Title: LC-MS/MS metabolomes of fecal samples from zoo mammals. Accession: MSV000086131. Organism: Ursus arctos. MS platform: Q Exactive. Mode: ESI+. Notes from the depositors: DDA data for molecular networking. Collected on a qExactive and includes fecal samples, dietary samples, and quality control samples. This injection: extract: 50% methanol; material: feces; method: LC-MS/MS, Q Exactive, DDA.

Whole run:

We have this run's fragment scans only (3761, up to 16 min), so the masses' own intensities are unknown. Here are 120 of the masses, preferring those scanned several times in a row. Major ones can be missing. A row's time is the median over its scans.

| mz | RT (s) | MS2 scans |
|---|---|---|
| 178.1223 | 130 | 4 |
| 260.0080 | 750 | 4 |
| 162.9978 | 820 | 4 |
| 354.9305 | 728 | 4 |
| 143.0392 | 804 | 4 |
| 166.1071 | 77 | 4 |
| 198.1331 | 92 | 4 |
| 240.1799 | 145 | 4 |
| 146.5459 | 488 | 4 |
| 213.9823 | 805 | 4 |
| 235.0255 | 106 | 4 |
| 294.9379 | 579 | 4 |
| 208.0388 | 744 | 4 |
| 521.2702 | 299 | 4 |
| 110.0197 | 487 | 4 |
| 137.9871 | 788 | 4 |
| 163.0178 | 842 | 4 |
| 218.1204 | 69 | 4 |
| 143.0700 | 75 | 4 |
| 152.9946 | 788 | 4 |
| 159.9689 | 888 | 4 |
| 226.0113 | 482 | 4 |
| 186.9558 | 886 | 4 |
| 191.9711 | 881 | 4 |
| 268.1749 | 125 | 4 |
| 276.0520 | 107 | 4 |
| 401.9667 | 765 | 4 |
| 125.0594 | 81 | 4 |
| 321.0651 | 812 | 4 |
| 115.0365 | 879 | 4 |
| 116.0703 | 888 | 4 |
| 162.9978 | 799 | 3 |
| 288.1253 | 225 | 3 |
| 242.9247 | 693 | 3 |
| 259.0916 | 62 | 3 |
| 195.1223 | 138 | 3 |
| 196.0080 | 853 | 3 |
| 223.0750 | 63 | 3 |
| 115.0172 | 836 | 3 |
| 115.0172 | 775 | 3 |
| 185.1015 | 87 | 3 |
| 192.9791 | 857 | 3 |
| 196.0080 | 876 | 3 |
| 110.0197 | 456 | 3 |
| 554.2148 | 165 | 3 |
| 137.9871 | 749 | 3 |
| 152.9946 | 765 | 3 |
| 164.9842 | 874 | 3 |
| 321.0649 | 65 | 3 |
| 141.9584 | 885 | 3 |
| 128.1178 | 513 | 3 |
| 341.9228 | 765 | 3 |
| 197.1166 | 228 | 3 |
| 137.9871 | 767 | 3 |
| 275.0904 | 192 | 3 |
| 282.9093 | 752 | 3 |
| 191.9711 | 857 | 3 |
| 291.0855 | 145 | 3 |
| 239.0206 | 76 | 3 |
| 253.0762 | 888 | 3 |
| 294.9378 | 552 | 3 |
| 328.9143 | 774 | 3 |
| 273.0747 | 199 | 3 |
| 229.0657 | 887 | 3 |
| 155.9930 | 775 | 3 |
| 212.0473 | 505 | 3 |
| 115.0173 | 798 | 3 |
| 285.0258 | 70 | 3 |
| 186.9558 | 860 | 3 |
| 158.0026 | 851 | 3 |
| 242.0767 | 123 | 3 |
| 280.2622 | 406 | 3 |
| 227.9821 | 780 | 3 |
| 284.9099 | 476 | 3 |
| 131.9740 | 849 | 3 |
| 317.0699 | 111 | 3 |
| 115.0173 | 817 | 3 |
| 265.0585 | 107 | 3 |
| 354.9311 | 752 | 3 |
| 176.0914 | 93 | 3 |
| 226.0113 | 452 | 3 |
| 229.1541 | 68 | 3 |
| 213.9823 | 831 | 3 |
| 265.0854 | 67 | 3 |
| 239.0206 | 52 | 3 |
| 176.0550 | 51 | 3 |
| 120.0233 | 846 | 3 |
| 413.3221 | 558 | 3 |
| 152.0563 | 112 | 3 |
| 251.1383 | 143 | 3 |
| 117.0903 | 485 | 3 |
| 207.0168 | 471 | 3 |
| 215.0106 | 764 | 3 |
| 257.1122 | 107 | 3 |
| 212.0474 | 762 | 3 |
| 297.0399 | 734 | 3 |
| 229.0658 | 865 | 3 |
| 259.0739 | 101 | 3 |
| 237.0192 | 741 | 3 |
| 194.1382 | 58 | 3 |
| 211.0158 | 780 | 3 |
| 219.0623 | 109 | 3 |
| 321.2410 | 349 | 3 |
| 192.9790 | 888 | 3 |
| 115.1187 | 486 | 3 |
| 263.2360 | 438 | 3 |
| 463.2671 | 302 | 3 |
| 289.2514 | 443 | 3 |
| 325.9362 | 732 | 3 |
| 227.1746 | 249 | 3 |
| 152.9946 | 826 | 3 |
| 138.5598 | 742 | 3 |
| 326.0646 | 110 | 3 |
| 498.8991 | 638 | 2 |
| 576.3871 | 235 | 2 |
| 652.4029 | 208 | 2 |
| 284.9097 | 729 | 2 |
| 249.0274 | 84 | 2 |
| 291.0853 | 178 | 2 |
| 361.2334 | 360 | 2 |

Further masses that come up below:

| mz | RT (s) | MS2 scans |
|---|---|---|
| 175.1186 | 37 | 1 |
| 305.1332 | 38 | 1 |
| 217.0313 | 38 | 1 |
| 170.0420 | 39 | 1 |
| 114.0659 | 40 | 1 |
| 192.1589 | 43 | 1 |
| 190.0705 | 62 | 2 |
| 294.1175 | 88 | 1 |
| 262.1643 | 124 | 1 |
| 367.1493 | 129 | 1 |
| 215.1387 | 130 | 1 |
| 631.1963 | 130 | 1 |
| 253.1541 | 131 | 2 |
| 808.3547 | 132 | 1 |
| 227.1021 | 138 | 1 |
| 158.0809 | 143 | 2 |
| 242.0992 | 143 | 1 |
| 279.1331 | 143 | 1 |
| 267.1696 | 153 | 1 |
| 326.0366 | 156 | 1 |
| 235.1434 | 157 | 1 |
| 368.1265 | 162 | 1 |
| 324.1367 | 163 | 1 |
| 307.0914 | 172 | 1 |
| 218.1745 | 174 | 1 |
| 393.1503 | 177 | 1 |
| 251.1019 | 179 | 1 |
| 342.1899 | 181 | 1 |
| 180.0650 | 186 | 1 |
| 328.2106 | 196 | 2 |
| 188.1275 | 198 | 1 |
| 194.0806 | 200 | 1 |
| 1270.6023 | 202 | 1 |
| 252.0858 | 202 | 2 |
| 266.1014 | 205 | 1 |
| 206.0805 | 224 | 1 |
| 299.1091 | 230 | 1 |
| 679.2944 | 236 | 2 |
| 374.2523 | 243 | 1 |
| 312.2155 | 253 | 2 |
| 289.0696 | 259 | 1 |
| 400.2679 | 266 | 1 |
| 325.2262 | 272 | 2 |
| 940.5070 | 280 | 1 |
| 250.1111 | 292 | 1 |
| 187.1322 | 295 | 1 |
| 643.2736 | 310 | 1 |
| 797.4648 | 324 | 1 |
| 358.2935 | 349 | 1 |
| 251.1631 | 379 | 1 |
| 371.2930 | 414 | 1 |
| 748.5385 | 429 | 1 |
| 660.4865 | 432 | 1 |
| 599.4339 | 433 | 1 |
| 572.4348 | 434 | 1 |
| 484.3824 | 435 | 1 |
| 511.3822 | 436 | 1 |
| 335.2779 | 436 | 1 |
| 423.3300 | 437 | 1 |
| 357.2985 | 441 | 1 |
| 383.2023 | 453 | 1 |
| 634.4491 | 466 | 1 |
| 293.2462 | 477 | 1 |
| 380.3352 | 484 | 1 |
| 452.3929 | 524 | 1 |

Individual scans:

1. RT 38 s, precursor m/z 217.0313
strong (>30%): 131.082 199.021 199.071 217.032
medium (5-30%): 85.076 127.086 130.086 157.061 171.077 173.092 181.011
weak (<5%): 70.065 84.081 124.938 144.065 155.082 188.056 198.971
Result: Tentatively 2,3,4,5-tetrahydroxy-6-oxohexanoic acid, O=CC(O)C(O)C(O)C(O)C(=O)O or a related isomer (C6H10O7, [M+Na]+).

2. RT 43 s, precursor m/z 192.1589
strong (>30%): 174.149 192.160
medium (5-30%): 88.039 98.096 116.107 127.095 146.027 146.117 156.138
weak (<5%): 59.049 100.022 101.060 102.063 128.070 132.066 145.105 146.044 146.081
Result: Tentatively Triisopropanolamine, CC(O)CN(CC(C)O)CC(C)O (C9H21NO3, [M+H]+). Estimated probability 0.63. Class: Organonitrogen compounds.
Annotated peaks: 88.039 C3H6NO2+; 98.096 C6H12N+; 101.060 C5H9O2+; 116.107 C6H14NO+ (loss of C3H8O2); 146.117 C7H16NO2+ (loss of C2H6O); 156.138 C9H18NO+ (loss of 2 H2O); 174.149 C9H20NO2+ (loss of H2O); 192.160 precursor
Structure candidates for C9H21NO3 [M+H]+, most likely first: Triisopropanolamine, CC(O)CN(CC(C)O)CC(C)O, p=0.63; 1-[2-hydroxypropan-2-yl(1-hydroxypropyl)amino]propan-1-ol, CCC(O)N(C(O)CC)C(C)(C)O, p=0.05; none of these, p=0.32

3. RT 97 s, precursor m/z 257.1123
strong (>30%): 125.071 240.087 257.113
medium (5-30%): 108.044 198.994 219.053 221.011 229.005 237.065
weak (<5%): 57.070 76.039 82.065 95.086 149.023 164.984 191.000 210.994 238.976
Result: Tentatively 1-(beta-Ribofuranosyl)-1,4-dihydronicotinamide, NC(=O)C1=CN(C2OC(CO)C(O)C2O)C=CC1 (C11H16N2O5, [M+H]+). Estimated probability 0.58.
Annotated peaks: 108.044 C6H6NO+; 125.071 C6H9N2O+; 240.087 C11H14NO5+ (loss of NH3); 257.113 precursor
Structure candidates for C11H16N2O5 [M+H]+, most likely first: 1-(beta-Ribofuranosyl)-1,4-dihydronicotinamide, NC(=O)C1=CN(C2OC(CO)C(O)C2O)C=CC1, p=0.58; NC(=O)C1=CN(C2(O)COC(CO)C2O)C=CC1, p=0.04; none of these, p=0.38

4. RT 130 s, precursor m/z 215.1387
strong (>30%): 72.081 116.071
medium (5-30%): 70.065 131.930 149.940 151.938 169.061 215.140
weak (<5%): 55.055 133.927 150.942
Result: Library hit: Valylproline; C10H18N2O3; [M+H]+; C1CC(C(=O)O)N(C(=O)C(N)C(C)C)C1.
Annotated peaks: 55.055 C4H7+; 70.065 C4H8N+ pyrrolinium (proline/pyrrolidine immonium); 72.081 C4H10N+ valine immonium; 116.071 C5H10NO2+ (piece *N1CCCC1C(=O)O); 215.140 precursor

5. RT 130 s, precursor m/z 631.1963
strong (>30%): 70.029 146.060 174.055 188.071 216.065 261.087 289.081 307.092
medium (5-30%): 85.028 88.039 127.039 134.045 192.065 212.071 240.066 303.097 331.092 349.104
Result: Tentatively O=C(O)CC(NC(=O)CC1C(=O)N(C2OC(CO)C(OC3OC(CO)C(O)C(O)C3O)C(O)C2O)c2ccccc21)C(=O)O or a related isomer (C26H34N2O16, [M+H]+). Estimated probability 0.51.
Annotated peaks: 70.029 C3H4NO+; 85.028 C4H5O2+; 88.039 C3H6NO2+; 127.039 C6H7O3+; 134.045 C4H8NO4+; 146.060 C9H8NO+; 174.055 C10H8NO2+; 188.071 C11H10NO2+; 192.065 C10H10NO3+; 212.071 C13H10NO2+; 216.065 C12H10NO3+; 240.066 C14H10NO3+; 261.087 C13H13N2O4+; 289.081 C14H13N2O5+; 303.097 C15H15N2O5+; 307.092 C14H15N2O6+; 331.092 C16H15N2O6+; 349.104 C16H17N2O7+
Structure candidates for C26H34N2O16 [M+H]+, most likely first: O=C(O)CC(NC(=O)CC1C(=O)N(C2OC(CO)C(OC3OC(CO)C(O)C(O)C3O)C(O)C2O)c2ccccc21)C(=O)O, p=0.35; none of these, p=0.65

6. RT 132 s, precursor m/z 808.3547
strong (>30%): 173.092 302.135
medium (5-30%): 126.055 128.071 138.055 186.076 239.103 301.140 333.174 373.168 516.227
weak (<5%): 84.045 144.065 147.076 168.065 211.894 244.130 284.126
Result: Tentatively CC(=O)NC1C(O)OC(CO)C(O)C1OC(C)C(=O)NC(C)C(=O)NC(CCC(=O)NC(CCCC(N)C(=O)O)C(=O)NC(C)C(=O)NC(C)C(=O)O)C(=O)O or a related isomer (C32H53N7O17, [M+H]+). Estimated probability 0.60.
Annotated peaks: 84.045 C4H6NO+; 126.055 C6H8NO2+; 128.071 C6H10NO2+; 138.055 C7H8NO2+; 144.065 C6H10NO3+; 173.092 C7H13N2O3+; 186.076 C8H12NO4+; 239.103 C11H15N2O4+; 301.140 C13H21N2O6+; 333.174 C11H23N7O5+•; 373.168 C10H25N6O9+

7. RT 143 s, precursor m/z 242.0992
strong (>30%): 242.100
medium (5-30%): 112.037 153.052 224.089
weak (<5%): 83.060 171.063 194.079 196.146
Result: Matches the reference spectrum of pantothenic acid. Formula C9H17NO5, ion [M+Na]+, structure CC(C)(CO)C(O)C(=O)NCCC(=O)O.
Annotated peaks: 112.037 C3H7NNaO2+; 153.052 C6H10NaO3+ (loss of C3H7NO2); 171.063 C6H12NaO4+ (loss of C3H5NO); 194.079 C8H13NNaO3+ (loss of CH4O2); 224.089 C9H15NNaO4+ (loss of H2O); 242.100 precursor

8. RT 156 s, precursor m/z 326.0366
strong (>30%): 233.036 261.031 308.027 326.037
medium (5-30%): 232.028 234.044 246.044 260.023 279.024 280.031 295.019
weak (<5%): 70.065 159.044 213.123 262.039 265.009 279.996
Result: Likely Urothion, CSc1c(C(O)CO)sc2nc3nc(N)[nH]c(=O)c3nc12 (C11H11N5O3S2, [M+H]+). Estimated probability 0.77. Class: Pteridines and derivatives.
Annotated peaks: 232.028 C9H6N5OS+ (loss of C2H6O2S); 233.036 C9H7N5OS+•; 234.044 C9H8N5OS+ (loss of C2H4O2S); 246.044 C10H8N5OS+ (loss of CH4O2S); 260.023 C10H6N5O2S+; 261.031 C10H7N5O2S+•; 279.024 C10H9N5OS2+•; 279.996 C9H6N5O2S2+ (loss of C2H6O); 280.031 C10H10N5OS2+ (loss of CH2O2); 295.019 C10H9N5O2S2+•; 308.027 C11H10N5O2S2+ (loss of H2O); 326.037 precursor
Structure candidates for C11H11N5O3S2 [M+H]+, most likely first: Urothion, CSc1c(C(O)CO)sc2nc3nc(N)[nH]c(=O)c3nc12, p=0.77; none of these, p=0.23

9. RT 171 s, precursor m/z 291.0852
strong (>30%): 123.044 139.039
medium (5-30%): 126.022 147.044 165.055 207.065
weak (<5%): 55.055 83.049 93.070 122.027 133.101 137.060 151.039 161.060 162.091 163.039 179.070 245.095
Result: epicatechin, C15H14O6, [M+H]+, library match (level 2). SMILES Oc1cc(O)c2c(c1)OC(c1ccc(O)c(O)c1)C(O)C2 The spectrum does not separate it from 3`,4,4`,5,7-Pentahydroxyflavan (Oc1cc(O)c2c(c1)OC(c1ccc(O)c(O)c1)CC2O).
Annotated peaks: 123.044 C7H7O2+; 137.060 C8H9O2+; 139.039 C7H7O3+; 147.044 C9H7O2+; 151.039 C8H7O3+; 161.060 C10H9O2+; 163.039 C9H7O3+; 165.055 C9H9O3+; 179.070 C10H11O3+; 207.065 C11H11O4+ (loss of C4H4O2)

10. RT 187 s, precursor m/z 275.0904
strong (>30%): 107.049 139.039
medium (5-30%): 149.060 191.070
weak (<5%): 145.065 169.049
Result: [M+H]+ of Afzelechin (C15H14O5); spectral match. Oc1ccc(C2Oc3cc(O)cc(O)c3CC2O)cc1.
Annotated peaks: 107.049 C7H7O+ hydroxybenzyl; 139.039 C7H7O3+; 145.065 C10H9O+; 149.060 C9H9O2+; 169.049 C8H9O4+; 191.070 C11H11O3+ (loss of C4H4O2)

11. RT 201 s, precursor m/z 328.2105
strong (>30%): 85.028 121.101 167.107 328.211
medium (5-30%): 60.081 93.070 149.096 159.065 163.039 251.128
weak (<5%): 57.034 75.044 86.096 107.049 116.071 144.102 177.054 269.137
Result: [M+H]+ of CAR 10:2;O, C17H29NO5 (rule-based lipid annotation). The places of the oxygens and of any double bond are not determined.
Annotated peaks: 60.081 C3H10N+; 75.044 C3H7O2+; 85.028 C4H5O2+; 93.070 C7H9+; 121.101 C9H13+; 149.096 C10H13O+; 159.065 C7H11O4+; 163.039 C9H7O3+; 167.107 C10H15O2+; 251.128 C14H19O4+; 328.211 precursor

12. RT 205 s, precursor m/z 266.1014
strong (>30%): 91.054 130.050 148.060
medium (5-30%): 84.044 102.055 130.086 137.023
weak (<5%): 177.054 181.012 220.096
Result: [M+H]+ of N-Phenylacetylglutamic acid (C13H15NO5); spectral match. O=C(O)CCC(NC(=O)Cc1ccccc1)C(=O)O.
Annotated peaks: 84.044 C4H6NO+; 91.054 C7H7+ benzyl/tropylium; 102.055 C4H8NO2+; 130.050 C5H8NO3+; 148.060 C5H10NO4+ (piece *NC(CCC(=O)O)C(=O)O); 220.096 C12H14NO3+ (loss of CH2O2)

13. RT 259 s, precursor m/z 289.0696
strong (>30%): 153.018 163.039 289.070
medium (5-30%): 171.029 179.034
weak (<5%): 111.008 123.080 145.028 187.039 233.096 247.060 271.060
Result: [M+H]+ of C15H12O6; probably Eriodictyol, O=C1CC(c2ccc(O)c(O)c2)Oc2cc(O)cc(O)c21 or a near isomer. Estimated probability 0.89. Class: Linear 1,3-diarylpropanoids.
Annotated peaks: 153.018 C7H5O4+; 163.039 C9H7O3+; 171.029 C7H7O5+; 179.034 C9H7O4+; 187.039 C11H7O3+; 289.070 precursor
Structure candidates for C15H12O6 [M+H]+, most likely first: Eriodictyol, O=C1CC(c2ccc(O)c(O)c2)Oc2cc(O)cc(O)c21, p=0.40; 2',3,4,4',6'-pentahydroxychalcone, O=C(C=Cc1ccc(O)c(O)c1)c1c(O)cc(O)cc1O, p=0.22; none of these, p=0.38

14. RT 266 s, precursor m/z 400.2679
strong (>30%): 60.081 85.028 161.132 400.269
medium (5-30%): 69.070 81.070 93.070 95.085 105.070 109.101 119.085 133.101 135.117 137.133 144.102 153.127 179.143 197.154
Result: [M+H]+ of CAR 14:2;O2, C21H37NO6 (rule-based lipid annotation).
Annotated peaks: 60.081 C3H10N+; 69.070 C5H9+; 81.070 C6H9+; 85.028 C4H5O2+; 93.070 C7H9+; 95.085 C7H11+; 105.070 C8H9+; 109.101 C8H13+; 119.085 C9H11+; 133.101 C10H13+; 135.117 C10H15+; 137.133 C10H17+; 144.102 C7H14NO2+; 153.127 C10H17O+; 161.132 C12H17+; 179.143 C12H19O+; 197.154 C12H21O2+; 400.269 precursor

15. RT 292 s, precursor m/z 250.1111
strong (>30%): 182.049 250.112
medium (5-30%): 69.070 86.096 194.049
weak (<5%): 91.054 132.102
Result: Tentatively N-(3-methylbut-2-enyl)-2-methylsulfanyl-7H-purin-6-amine, CSc1nc(NCC=C(C)C)c2[nH]cnc2n1 (C11H15N5S, [M+H]+). Estimated probability 0.61.
Annotated peaks: 69.070 C5H9+; 86.096 C5H12N+; 91.054 C7H7+; 182.049 C6H8N5S+ (loss of C5H8); 194.049 C7H8N5S+ (loss of C4H8); 250.112 precursor
Structure candidates for C11H15N5S [M+H]+, most likely first: N-(3-methylbut-2-enyl)-2-methylsulfanyl-7H-purin-6-amine, CSc1nc(NCC=C(C)C)c2[nH]cnc2n1, p=0.61; none of these, p=0.39

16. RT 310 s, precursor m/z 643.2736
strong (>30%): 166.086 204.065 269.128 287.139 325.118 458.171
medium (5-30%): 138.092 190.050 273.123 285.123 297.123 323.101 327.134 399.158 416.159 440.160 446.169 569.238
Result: [M+H]+ of C35H38N4O8; probably Ep-PxB-6, C=CC1=C(C)C(=Cc2[nH]c(C3c4[nH]c(Cc5[nH]c(C=O)c(C)c5CCO)c(C)c4C(=O)C3C(=O)OC)c(CCC(=O)O)c2C)NC1=O or a near isomer. Estimated probability 0.89. Class: Tetrapyrroles and derivatives.
Annotated peaks: 138.092 C8H12NO+; 166.086 C9H12NO2+; 190.050 C10H8NO3+; 204.065 C11H10NO3+; 269.128 C16H17N2O2+; 273.123 C15H17N2O3+; 285.123 C16H17N2O3+; 287.139 C16H19N2O3+; 297.123 C17H17N2O3+; 323.101 C15H17NO7+•; 325.118 C18H17N2O4+; 327.134 C18H19N2O4+; 399.158 C24H21N3O3+•; 416.159 C24H22N3O4+; 440.160 C26H22N3O4+; 446.169 C22H26N2O8+•; 458.171 C26H24N3O5+; 569.238 C32H33N4O6+ (loss of C3H6O2)
Structure candidates for C35H38N4O8 [M+H]+, most likely first: Ep-PxB-6, C=CC1=C(C)C(=Cc2[nH]c(C3c4[nH]c(Cc5[nH]c(C=O)c(C)c5CCO)c(C)c4C(=O)C3C(=O)OC)c(CCC(=O)O)c2C)NC1=O, p=0.50; none of these, p=0.50

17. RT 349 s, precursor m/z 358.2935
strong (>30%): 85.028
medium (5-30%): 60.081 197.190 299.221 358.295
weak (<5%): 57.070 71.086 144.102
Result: Fragments are those of a acylcarnitine. Mass fits CAR 13:0, C20H39NO4, as [M+H]+.
Annotated peaks: 60.081 C3H10N+; 85.028 C4H5O2+; 197.190 C13H25O+; 299.221 C17H31O4+ (loss of C3H9N); 358.295 precursor

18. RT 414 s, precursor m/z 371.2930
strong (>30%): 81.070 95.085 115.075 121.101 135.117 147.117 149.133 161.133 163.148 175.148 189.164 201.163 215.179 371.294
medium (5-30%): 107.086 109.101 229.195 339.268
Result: [M+H-2H2O]+ of C25H42O4; probably Methyl Deoxycholate, COC(=O)CCC(C)C1CCC2C3CCC4CC(O)CCC4(C)C3CC(O)C12C or a near isomer. Estimated probability 0.83. Class: Steroids and steroid derivatives.
Annotated peaks: 81.070 C6H9+; 95.085 C7H11+; 107.086 C8H11+; 109.101 C8H13+; 115.075 C6H11O2+; 121.101 C9H13+; 135.117 C10H15+; 147.117 C11H15+; 149.133 C11H17+; 161.133 C12H17+; 163.148 C12H19+; 175.148 C13H19+; 189.164 C14H21+; 201.163 C15H21+; 215.179 C16H23+; 229.195 C17H25+; 339.268 C24H35O+ (loss of CH4O); 371.294 precursor
Structure candidates, most likely first: Methyl Deoxycholate, COC(=O)CCC(C)C1CCC2C3CCC4CC(O)CCC4(C)C3CC(O)C12C as [M+H-2H2O]+, p=0.48; COC(=O)CCC(C)C1CCC2C3C(O)CC4CC(O)CCC4(C)C3CCC12C as [M+H-2H2O]+, p=0.06; COC(=O)CCC(C)C1CCC2C3CCC4C=CCCC4(C)C3CC(O)C12C as [M+H-H2O]+, p=0.05; COC(=O)CCC(C)C1CCC2C3CCC4CC(O)CCC4(C)C3C(O)CC12C as [M+H-2H2O]+, p=0.05; CC(CCC(=O)O)C1(C)CCC2C3C(O)CC4CC(O)CCC4(C)C3CCC21C as [M+H-2H2O]+, p=0.03; none of these, p=0.33

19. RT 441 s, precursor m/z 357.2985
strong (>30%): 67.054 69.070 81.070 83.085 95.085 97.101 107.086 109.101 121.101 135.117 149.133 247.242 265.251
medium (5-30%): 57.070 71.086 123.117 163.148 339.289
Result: A weak lead: MG 18:1, C21H40O4, [M+H]+. Estimated probability 0.51.
Annotated peaks: 57.070 C4H9+; 67.054 C5H7+; 69.070 C5H9+; 71.086 C5H11+; 81.070 C6H9+; 83.085 C6H11+; 95.085 C7H11+; 97.101 C7H13+; 107.086 C8H11+; 109.101 C8H13+; 121.101 C9H13+; 123.117 C9H15+; 135.117 C10H15+; 149.133 C11H17+; 163.148 C12H19+; 247.242 C18H31+; 339.289 C21H39O3+ (loss of H2O)

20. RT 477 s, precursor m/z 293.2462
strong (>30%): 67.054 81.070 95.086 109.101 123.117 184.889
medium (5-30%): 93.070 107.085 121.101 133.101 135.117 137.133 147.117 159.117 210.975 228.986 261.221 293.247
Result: A weak lead: FA 18:3 methyl ester, C19H32O2, [M+H]+. Estimated probability 0.58.
Annotated peaks: 67.054 C5H7+; 81.070 C6H9+; 93.070 C7H9+; 95.086 C7H11+; 107.085 C8H11+; 109.101 C8H13+; 121.101 C9H13+; 123.117 C9H15+; 133.101 C10H13+; 135.117 C10H15+; 137.133 C10H17+; 147.117 C11H15+; 159.117 C12H15+; 261.221 C18H29O+ (loss of CH4O); 293.247 precursor

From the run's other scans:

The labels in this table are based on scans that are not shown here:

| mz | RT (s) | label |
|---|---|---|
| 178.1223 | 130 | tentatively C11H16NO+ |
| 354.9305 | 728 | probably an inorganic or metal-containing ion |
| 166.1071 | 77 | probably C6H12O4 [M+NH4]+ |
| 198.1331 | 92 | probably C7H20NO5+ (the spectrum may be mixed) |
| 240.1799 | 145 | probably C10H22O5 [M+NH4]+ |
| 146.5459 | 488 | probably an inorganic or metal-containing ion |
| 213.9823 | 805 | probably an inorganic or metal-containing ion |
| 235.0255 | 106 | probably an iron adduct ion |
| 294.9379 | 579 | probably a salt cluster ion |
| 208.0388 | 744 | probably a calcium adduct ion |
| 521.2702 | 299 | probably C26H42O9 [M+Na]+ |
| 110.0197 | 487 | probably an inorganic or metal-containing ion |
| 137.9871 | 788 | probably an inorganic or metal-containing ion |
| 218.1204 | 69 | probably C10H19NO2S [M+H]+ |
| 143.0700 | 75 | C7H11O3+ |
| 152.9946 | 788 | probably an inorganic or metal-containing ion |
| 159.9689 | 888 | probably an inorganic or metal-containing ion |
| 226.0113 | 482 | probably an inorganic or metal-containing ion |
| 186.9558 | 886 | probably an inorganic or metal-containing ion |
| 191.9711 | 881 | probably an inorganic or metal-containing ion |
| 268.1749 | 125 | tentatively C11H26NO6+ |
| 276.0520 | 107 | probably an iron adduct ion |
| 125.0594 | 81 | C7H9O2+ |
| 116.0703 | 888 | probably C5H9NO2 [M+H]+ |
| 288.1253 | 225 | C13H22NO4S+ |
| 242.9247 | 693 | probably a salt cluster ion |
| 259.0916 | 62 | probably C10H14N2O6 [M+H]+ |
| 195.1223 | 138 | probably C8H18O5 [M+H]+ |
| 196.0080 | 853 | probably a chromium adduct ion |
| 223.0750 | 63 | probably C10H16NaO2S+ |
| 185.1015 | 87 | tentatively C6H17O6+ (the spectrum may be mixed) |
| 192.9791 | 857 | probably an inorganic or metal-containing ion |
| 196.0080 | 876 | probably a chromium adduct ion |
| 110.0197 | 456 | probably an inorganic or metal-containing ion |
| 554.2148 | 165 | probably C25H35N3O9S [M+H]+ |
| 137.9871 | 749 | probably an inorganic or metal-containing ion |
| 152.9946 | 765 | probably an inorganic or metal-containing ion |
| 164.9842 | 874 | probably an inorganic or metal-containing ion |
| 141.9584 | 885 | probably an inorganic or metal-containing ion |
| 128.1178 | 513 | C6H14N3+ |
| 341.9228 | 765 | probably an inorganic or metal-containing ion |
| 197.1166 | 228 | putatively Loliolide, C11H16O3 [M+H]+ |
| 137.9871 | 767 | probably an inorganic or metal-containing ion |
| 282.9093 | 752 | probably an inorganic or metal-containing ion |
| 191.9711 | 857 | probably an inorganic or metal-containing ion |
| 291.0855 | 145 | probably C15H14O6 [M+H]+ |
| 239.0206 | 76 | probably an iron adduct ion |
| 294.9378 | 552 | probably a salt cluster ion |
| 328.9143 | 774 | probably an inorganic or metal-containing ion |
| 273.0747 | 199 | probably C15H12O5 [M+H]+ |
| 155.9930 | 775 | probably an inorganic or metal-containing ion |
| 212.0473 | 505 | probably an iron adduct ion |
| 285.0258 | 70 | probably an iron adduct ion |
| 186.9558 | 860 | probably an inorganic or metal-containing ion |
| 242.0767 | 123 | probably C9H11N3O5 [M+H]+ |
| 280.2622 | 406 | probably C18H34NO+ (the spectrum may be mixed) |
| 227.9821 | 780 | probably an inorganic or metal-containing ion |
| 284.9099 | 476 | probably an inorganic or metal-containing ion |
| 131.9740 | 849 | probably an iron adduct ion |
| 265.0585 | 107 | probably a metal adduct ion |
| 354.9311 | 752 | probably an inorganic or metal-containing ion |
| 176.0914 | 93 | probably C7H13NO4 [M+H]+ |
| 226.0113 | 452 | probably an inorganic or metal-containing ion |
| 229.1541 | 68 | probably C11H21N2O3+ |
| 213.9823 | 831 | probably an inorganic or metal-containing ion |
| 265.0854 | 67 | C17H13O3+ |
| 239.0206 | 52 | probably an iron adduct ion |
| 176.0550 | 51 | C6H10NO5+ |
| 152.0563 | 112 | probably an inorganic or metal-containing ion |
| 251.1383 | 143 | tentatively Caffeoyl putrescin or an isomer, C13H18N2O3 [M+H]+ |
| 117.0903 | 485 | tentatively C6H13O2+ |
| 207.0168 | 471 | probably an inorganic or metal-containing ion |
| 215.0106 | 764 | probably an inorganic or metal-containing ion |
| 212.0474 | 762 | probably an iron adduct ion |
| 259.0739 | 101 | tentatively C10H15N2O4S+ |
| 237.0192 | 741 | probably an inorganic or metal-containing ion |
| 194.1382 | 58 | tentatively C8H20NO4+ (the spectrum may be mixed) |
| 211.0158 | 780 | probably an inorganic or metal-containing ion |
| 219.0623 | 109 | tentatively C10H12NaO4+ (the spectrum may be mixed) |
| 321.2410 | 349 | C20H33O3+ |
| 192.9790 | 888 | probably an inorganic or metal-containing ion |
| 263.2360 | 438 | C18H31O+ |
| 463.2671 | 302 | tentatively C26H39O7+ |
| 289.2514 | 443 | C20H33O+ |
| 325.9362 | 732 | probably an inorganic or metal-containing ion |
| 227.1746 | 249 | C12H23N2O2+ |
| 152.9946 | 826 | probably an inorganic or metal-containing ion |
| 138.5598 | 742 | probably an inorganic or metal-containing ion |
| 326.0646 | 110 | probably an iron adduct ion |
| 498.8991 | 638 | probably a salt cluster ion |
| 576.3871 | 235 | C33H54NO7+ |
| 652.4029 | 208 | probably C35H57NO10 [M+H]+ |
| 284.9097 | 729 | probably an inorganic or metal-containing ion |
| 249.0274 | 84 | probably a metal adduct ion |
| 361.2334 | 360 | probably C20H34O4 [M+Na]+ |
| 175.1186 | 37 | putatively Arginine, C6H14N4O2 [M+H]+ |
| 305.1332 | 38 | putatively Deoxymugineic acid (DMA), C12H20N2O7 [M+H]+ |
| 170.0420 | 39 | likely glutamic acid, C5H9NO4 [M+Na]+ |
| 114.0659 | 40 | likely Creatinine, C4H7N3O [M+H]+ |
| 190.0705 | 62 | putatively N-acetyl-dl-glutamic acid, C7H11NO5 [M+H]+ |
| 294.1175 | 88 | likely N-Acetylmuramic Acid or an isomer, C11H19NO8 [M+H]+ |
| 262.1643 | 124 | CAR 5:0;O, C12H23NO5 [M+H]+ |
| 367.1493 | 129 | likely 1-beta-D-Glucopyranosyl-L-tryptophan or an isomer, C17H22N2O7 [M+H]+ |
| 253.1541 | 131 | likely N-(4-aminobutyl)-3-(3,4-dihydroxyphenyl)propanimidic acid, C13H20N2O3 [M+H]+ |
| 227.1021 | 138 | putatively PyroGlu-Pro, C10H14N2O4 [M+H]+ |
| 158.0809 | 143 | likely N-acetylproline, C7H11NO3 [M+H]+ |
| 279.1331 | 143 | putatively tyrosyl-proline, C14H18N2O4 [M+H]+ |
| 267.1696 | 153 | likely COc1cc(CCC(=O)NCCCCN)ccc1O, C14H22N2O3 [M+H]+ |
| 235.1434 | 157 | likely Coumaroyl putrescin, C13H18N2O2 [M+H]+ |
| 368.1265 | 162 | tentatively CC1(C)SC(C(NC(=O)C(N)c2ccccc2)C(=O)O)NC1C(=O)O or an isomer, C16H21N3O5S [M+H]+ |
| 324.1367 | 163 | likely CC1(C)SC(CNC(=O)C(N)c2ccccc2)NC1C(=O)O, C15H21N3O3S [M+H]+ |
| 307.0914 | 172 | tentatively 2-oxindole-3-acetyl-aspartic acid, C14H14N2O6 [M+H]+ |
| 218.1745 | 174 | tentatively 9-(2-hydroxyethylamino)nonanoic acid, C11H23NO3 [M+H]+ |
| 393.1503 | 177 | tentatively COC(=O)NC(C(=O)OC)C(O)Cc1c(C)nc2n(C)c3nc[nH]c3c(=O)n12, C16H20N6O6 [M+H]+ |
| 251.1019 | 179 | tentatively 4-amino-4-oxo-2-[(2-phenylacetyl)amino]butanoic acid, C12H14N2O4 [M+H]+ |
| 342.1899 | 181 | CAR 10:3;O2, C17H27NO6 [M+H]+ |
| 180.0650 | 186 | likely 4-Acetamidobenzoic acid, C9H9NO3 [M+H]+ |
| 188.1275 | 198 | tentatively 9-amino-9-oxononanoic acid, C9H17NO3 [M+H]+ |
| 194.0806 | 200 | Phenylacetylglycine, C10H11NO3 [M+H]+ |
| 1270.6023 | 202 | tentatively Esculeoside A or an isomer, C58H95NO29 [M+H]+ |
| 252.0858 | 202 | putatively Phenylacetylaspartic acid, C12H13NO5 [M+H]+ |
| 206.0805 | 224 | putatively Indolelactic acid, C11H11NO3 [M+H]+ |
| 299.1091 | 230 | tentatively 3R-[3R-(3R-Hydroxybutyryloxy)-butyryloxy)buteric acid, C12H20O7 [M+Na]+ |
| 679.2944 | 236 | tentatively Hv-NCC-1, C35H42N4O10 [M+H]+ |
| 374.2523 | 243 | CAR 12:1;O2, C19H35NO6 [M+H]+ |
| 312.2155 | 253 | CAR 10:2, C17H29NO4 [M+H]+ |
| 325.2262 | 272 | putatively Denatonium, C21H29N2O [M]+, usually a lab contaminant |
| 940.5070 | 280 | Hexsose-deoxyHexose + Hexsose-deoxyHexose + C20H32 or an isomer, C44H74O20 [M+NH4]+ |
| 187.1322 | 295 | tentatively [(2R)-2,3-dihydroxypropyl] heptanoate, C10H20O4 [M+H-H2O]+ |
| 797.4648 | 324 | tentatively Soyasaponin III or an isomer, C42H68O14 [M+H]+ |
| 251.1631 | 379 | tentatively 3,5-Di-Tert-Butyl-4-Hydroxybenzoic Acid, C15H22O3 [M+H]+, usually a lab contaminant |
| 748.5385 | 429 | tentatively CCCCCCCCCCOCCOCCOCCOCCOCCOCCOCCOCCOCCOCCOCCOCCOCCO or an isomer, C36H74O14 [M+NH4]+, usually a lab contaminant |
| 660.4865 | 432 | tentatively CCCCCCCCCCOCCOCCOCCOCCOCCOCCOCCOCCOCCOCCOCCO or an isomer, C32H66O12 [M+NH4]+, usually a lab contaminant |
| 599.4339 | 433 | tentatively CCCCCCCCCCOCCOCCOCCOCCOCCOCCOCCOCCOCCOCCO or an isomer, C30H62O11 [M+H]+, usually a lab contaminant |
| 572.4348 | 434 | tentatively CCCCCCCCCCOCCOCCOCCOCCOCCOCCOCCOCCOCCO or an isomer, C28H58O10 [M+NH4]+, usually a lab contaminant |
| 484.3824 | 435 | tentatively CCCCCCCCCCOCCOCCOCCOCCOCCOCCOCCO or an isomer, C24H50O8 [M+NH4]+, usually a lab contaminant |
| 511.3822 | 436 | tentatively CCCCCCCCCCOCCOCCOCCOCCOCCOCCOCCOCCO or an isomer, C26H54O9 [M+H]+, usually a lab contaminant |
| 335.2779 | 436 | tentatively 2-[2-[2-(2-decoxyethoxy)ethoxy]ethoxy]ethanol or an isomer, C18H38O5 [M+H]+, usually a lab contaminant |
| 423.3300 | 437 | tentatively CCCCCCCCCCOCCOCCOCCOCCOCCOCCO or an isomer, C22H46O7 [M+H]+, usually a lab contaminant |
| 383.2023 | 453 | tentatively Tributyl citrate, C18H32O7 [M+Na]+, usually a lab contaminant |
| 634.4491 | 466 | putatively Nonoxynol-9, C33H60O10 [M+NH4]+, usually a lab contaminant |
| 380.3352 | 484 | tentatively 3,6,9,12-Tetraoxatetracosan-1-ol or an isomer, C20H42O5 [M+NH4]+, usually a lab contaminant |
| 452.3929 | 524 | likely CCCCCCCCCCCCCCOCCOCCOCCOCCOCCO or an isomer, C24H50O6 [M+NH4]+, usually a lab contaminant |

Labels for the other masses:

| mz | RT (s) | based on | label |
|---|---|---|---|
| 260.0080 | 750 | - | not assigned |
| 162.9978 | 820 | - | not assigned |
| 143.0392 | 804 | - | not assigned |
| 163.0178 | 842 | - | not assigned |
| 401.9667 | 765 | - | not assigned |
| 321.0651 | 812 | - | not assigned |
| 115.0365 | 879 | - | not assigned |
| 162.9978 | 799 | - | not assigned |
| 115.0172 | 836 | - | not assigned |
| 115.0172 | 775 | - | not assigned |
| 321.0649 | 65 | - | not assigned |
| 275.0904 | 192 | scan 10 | putatively Afzelechin, C15H14O5 [M+H]+ |
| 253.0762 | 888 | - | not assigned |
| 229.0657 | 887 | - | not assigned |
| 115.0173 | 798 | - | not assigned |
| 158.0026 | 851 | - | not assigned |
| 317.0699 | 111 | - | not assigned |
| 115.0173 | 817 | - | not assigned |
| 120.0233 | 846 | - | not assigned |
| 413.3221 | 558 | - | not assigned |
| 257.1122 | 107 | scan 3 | tentatively 1-(beta-Ribofuranosyl)-1,4-dihydronicotinamide, C11H16N2O5 [M+H]+ |
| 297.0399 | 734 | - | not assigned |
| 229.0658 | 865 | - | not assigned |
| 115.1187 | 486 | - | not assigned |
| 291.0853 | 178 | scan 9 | putatively epicatechin or an isomer, C15H14O6 [M+H]+ |
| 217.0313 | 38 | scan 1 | tentatively 2,3,4,5-tetrahydroxy-6-oxohexanoic acid or an isomer, C6H10O7 [M+Na]+ |
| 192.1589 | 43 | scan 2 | tentatively Triisopropanolamine, C9H21NO3 [M+H]+, usually a lab contaminant |
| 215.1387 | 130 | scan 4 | putatively Valylproline, C10H18N2O3 [M+H]+ |
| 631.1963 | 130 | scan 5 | tentatively O=C(O)CC(NC(=O)CC1C(=O)N(C2OC(CO)C(OC3OC(CO)C(O)C(O)C3O)C(O)C2O)c2ccccc21)C(=O)O or an isomer, C26H34N2O16 [M+H]+ |
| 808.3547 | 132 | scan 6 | tentatively CC(=O)NC1C(O)OC(CO)C(O)C1OC(C)C(=O)NC(C)C(=O)NC(CCC(=O)NC(CCCC(N)C(=O)O)C(=O)NC(C)C(=O)NC(C)C(=O)O)C(=O)O or an isomer, C32H53N7O17 [M+H]+ |
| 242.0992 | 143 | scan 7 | putatively pantothenic acid, C9H17NO5 [M+Na]+ |
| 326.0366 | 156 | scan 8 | likely Urothion, C11H11N5O3S2 [M+H]+ |
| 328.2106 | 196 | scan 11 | CAR 10:2;O, C17H29NO5 [M+H]+ |
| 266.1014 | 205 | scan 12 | putatively N-Phenylacetylglutamic acid, C13H15NO5 [M+H]+ |
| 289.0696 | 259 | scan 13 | likely Eriodictyol or an isomer, C15H12O6 [M+H]+ |
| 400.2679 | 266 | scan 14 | CAR 14:2;O2, C21H37NO6 [M+H]+ |
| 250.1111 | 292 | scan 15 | tentatively N-(3-methylbut-2-enyl)-2-methylsulfanyl-7H-purin-6-amine, C11H15N5S [M+H]+ |
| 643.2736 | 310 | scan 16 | likely Ep-PxB-6 or an isomer, C35H38N4O8 [M+H]+ |
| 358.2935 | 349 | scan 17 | CAR 13:0, C20H39NO4 [M+H]+ |
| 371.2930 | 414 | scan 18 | likely Methyl Deoxycholate or an isomer, C25H42O4 [M+H-2H2O]+ |
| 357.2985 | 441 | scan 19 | tentatively MG 18:1, C21H40O4 [M+H]+ |
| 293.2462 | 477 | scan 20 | tentatively FA 18:3 methyl ester, C19H32O2 [M+H]+ |

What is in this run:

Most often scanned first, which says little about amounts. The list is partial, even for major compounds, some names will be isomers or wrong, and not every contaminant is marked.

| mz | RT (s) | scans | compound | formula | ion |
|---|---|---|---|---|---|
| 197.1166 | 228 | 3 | putatively Loliolide | C11H16O3 | [M+H]+ |
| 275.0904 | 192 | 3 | putatively Afzelechin | C15H14O5 | [M+H]+ |
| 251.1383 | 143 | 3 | tentatively Caffeoyl putrescin or an isomer | C13H18N2O3 | [M+H]+ |
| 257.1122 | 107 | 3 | tentatively 1-(beta-Ribofuranosyl)-1,4-dihydronicotinamide | C11H16N2O5 | [M+H]+ |
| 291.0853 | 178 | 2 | putatively epicatechin or an isomer | C15H14O6 | [M+H]+ |
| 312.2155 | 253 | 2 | CAR 10:2 | C17H29NO4 | [M+H]+ |
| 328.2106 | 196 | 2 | CAR 10:2;O | C17H29NO5 | [M+H]+ |
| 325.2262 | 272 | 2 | putatively Denatonium, usually a lab contaminant | C21H29N2O | [M]+ |
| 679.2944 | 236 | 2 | tentatively Hv-NCC-1 | C35H42N4O10 | [M+H]+ |
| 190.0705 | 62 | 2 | putatively N-acetyl-dl-glutamic acid | C7H11NO5 | [M+H]+ |
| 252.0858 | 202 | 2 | putatively Phenylacetylaspartic acid | C12H13NO5 | [M+H]+ |
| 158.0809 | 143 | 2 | likely N-acetylproline | C7H11NO3 | [M+H]+ |
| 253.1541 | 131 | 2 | likely N-(4-aminobutyl)-3-(3,4-dihydroxyphenyl)propanimidic acid | C13H20N2O3 | [M+H]+ |
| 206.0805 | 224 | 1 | putatively Indolelactic acid | C11H11NO3 | [M+H]+ |
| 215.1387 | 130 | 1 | putatively Valylproline | C10H18N2O3 | [M+H]+ |
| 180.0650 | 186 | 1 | likely 4-Acetamidobenzoic acid | C9H9NO3 | [M+H]+ |
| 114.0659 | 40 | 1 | likely Creatinine | C4H7N3O | [M+H]+ |
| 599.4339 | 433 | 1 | tentatively CCCCCCCCCCOCCOCCOCCOCCOCCOCCOCCOCCOCCOCCO or an isomer, usually a lab contaminant | C30H62O11 | [M+H]+ |
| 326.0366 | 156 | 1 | likely Urothion | C11H11N5O3S2 | [M+H]+ |
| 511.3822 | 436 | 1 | tentatively CCCCCCCCCCOCCOCCOCCOCCOCCOCCOCCOCCO or an isomer, usually a lab contaminant | C26H54O9 | [M+H]+ |
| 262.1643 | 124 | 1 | CAR 5:0;O | C12H23NO5 | [M+H]+ |
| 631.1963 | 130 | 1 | tentatively O=C(O)CC(NC(=O)CC1C(=O)N(C2OC(CO)C(OC3OC(CO)C(O)C(O)C3O)C(O)C2O)c2ccccc21)C(=O)O or an isomer | C26H34N2O16 | [M+H]+ |
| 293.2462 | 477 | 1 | tentatively FA 18:3 methyl ester | C19H32O2 | [M+H]+ |
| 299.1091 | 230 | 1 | tentatively 3R-[3R-(3R-Hydroxybutyryloxy)-butyryloxy)buteric acid | C12H20O7 | [M+Na]+ |
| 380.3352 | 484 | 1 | tentatively 3,6,9,12-Tetraoxatetracosan-1-ol or an isomer, usually a lab contaminant | C20H42O5 | [M+NH4]+ |
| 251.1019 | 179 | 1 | tentatively 4-amino-4-oxo-2-[(2-phenylacetyl)amino]butanoic acid | C12H14N2O4 | [M+H]+ |
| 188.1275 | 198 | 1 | tentatively 9-amino-9-oxononanoic acid | C9H17NO3 | [M+H]+ |
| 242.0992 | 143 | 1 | putatively pantothenic acid | C9H17NO5 | [M+Na]+ |
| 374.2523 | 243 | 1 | CAR 12:1;O2 | C19H35NO6 | [M+H]+ |
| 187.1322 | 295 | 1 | tentatively [(2R)-2,3-dihydroxypropyl] heptanoate | C10H20O4 | [M+H-H2O]+ |
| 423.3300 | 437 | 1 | tentatively CCCCCCCCCCOCCOCCOCCOCCOCCOCCO or an isomer, usually a lab contaminant | C22H46O7 | [M+H]+ |
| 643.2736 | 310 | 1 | likely Ep-PxB-6 or an isomer | C35H38N4O8 | [M+H]+ |
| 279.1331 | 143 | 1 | putatively tyrosyl-proline | C14H18N2O4 | [M+H]+ |
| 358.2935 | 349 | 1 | CAR 13:0 | C20H39NO4 | [M+H]+ |
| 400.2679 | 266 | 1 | CAR 14:2;O2 | C21H37NO6 | [M+H]+ |
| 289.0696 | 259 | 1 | likely Eriodictyol or an isomer | C15H12O6 | [M+H]+ |
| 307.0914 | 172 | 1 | tentatively 2-oxindole-3-acetyl-aspartic acid | C14H14N2O6 | [M+H]+ |
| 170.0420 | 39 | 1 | likely glutamic acid | C5H9NO4 | [M+Na]+ |
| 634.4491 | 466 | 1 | putatively Nonoxynol-9, usually a lab contaminant | C33H60O10 | [M+NH4]+ |
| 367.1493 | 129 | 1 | likely 1-beta-D-Glucopyranosyl-L-tryptophan or an isomer | C17H22N2O7 | [M+H]+ |
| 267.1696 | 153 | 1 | likely COc1cc(CCC(=O)NCCCCN)ccc1O | C14H22N2O3 | [M+H]+ |
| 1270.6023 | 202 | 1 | tentatively Esculeoside A or an isomer | C58H95NO29 | [M+H]+ |
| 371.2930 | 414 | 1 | likely Methyl Deoxycholate or an isomer | C25H42O4 | [M+H-2H2O]+ |
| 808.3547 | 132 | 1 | tentatively CC(=O)NC1C(O)OC(CO)C(O)C1OC(C)C(=O)NC(C)C(=O)NC(CCC(=O)NC(CCCC(N)C(=O)O)C(=O)NC(C)C(=O)NC(C)C(=O)O)C(=O)O or an isomer | C32H53N7O17 | [M+H]+ |
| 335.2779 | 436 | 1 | tentatively 2-[2-[2-(2-decoxyethoxy)ethoxy]ethoxy]ethanol or an isomer, usually a lab contaminant | C18H38O5 | [M+H]+ |
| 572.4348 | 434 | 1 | tentatively CCCCCCCCCCOCCOCCOCCOCCOCCOCCOCCOCCOCCO or an isomer, usually a lab contaminant | C28H58O10 | [M+NH4]+ |
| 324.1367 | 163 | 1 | likely CC1(C)SC(CNC(=O)C(N)c2ccccc2)NC1C(=O)O | C15H21N3O3S | [M+H]+ |
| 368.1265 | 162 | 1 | tentatively CC1(C)SC(C(NC(=O)C(N)c2ccccc2)C(=O)O)NC1C(=O)O or an isomer | C16H21N3O5S | [M+H]+ |
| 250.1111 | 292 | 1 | tentatively N-(3-methylbut-2-enyl)-2-methylsulfanyl-7H-purin-6-amine | C11H15N5S | [M+H]+ |
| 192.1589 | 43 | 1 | tentatively Triisopropanolamine, usually a lab contaminant | C9H21NO3 | [M+H]+ |
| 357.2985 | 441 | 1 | tentatively MG 18:1 | C21H40O4 | [M+H]+ |
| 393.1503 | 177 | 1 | tentatively COC(=O)NC(C(=O)OC)C(O)Cc1c(C)nc2n(C)c3nc[nH]c3c(=O)n12 | C16H20N6O6 | [M+H]+ |
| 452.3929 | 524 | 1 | likely CCCCCCCCCCCCCCOCCOCCOCCOCCOCCO or an isomer, usually a lab contaminant | C24H50O6 | [M+NH4]+ |
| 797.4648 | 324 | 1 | tentatively Soyasaponin III or an isomer | C42H68O14 | [M+H]+ |
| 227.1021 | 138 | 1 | putatively PyroGlu-Pro | C10H14N2O4 | [M+H]+ |
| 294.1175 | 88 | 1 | likely N-Acetylmuramic Acid or an isomer | C11H19NO8 | [M+H]+ |
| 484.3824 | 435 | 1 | tentatively CCCCCCCCCCOCCOCCOCCOCCOCCOCCOCCO or an isomer, usually a lab contaminant | C24H50O8 | [M+NH4]+ |
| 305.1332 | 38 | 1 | putatively Deoxymugineic acid (DMA) | C12H20N2O7 | [M+H]+ |
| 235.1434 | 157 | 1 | likely Coumaroyl putrescin | C13H18N2O2 | [M+H]+ |
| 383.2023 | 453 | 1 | tentatively Tributyl citrate, usually a lab contaminant | C18H32O7 | [M+Na]+ |
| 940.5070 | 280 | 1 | Hexsose-deoxyHexose + Hexsose-deoxyHexose + C20H32 or an isomer | C44H74O20 | [M+NH4]+ |
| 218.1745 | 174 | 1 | tentatively 9-(2-hydroxyethylamino)nonanoic acid | C11H23NO3 | [M+H]+ |
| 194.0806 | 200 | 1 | Phenylacetylglycine | C10H11NO3 | [M+H]+ |
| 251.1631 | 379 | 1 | tentatively 3,5-Di-Tert-Butyl-4-Hydroxybenzoic Acid, usually a lab contaminant | C15H22O3 | [M+H]+ |
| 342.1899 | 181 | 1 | CAR 10:3;O2 | C17H27NO6 | [M+H]+ |
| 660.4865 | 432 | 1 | tentatively CCCCCCCCCCOCCOCCOCCOCCOCCOCCOCCOCCOCCOCCOCCO or an isomer, usually a lab contaminant | C32H66O12 | [M+NH4]+ |
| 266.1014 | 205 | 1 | putatively N-Phenylacetylglutamic acid | C13H15NO5 | [M+H]+ |
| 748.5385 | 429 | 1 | tentatively CCCCCCCCCCOCCOCCOCCOCCOCCOCCOCCOCCOCCOCCOCCOCCOCCO or an isomer, usually a lab contaminant | C36H74O14 | [M+NH4]+ |
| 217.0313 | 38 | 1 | tentatively 2,3,4,5-tetrahydroxy-6-oxohexanoic acid or an isomer | C6H10O7 | [M+Na]+ |
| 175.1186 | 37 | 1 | putatively Arginine | C6H14N4O2 | [M+H]+ |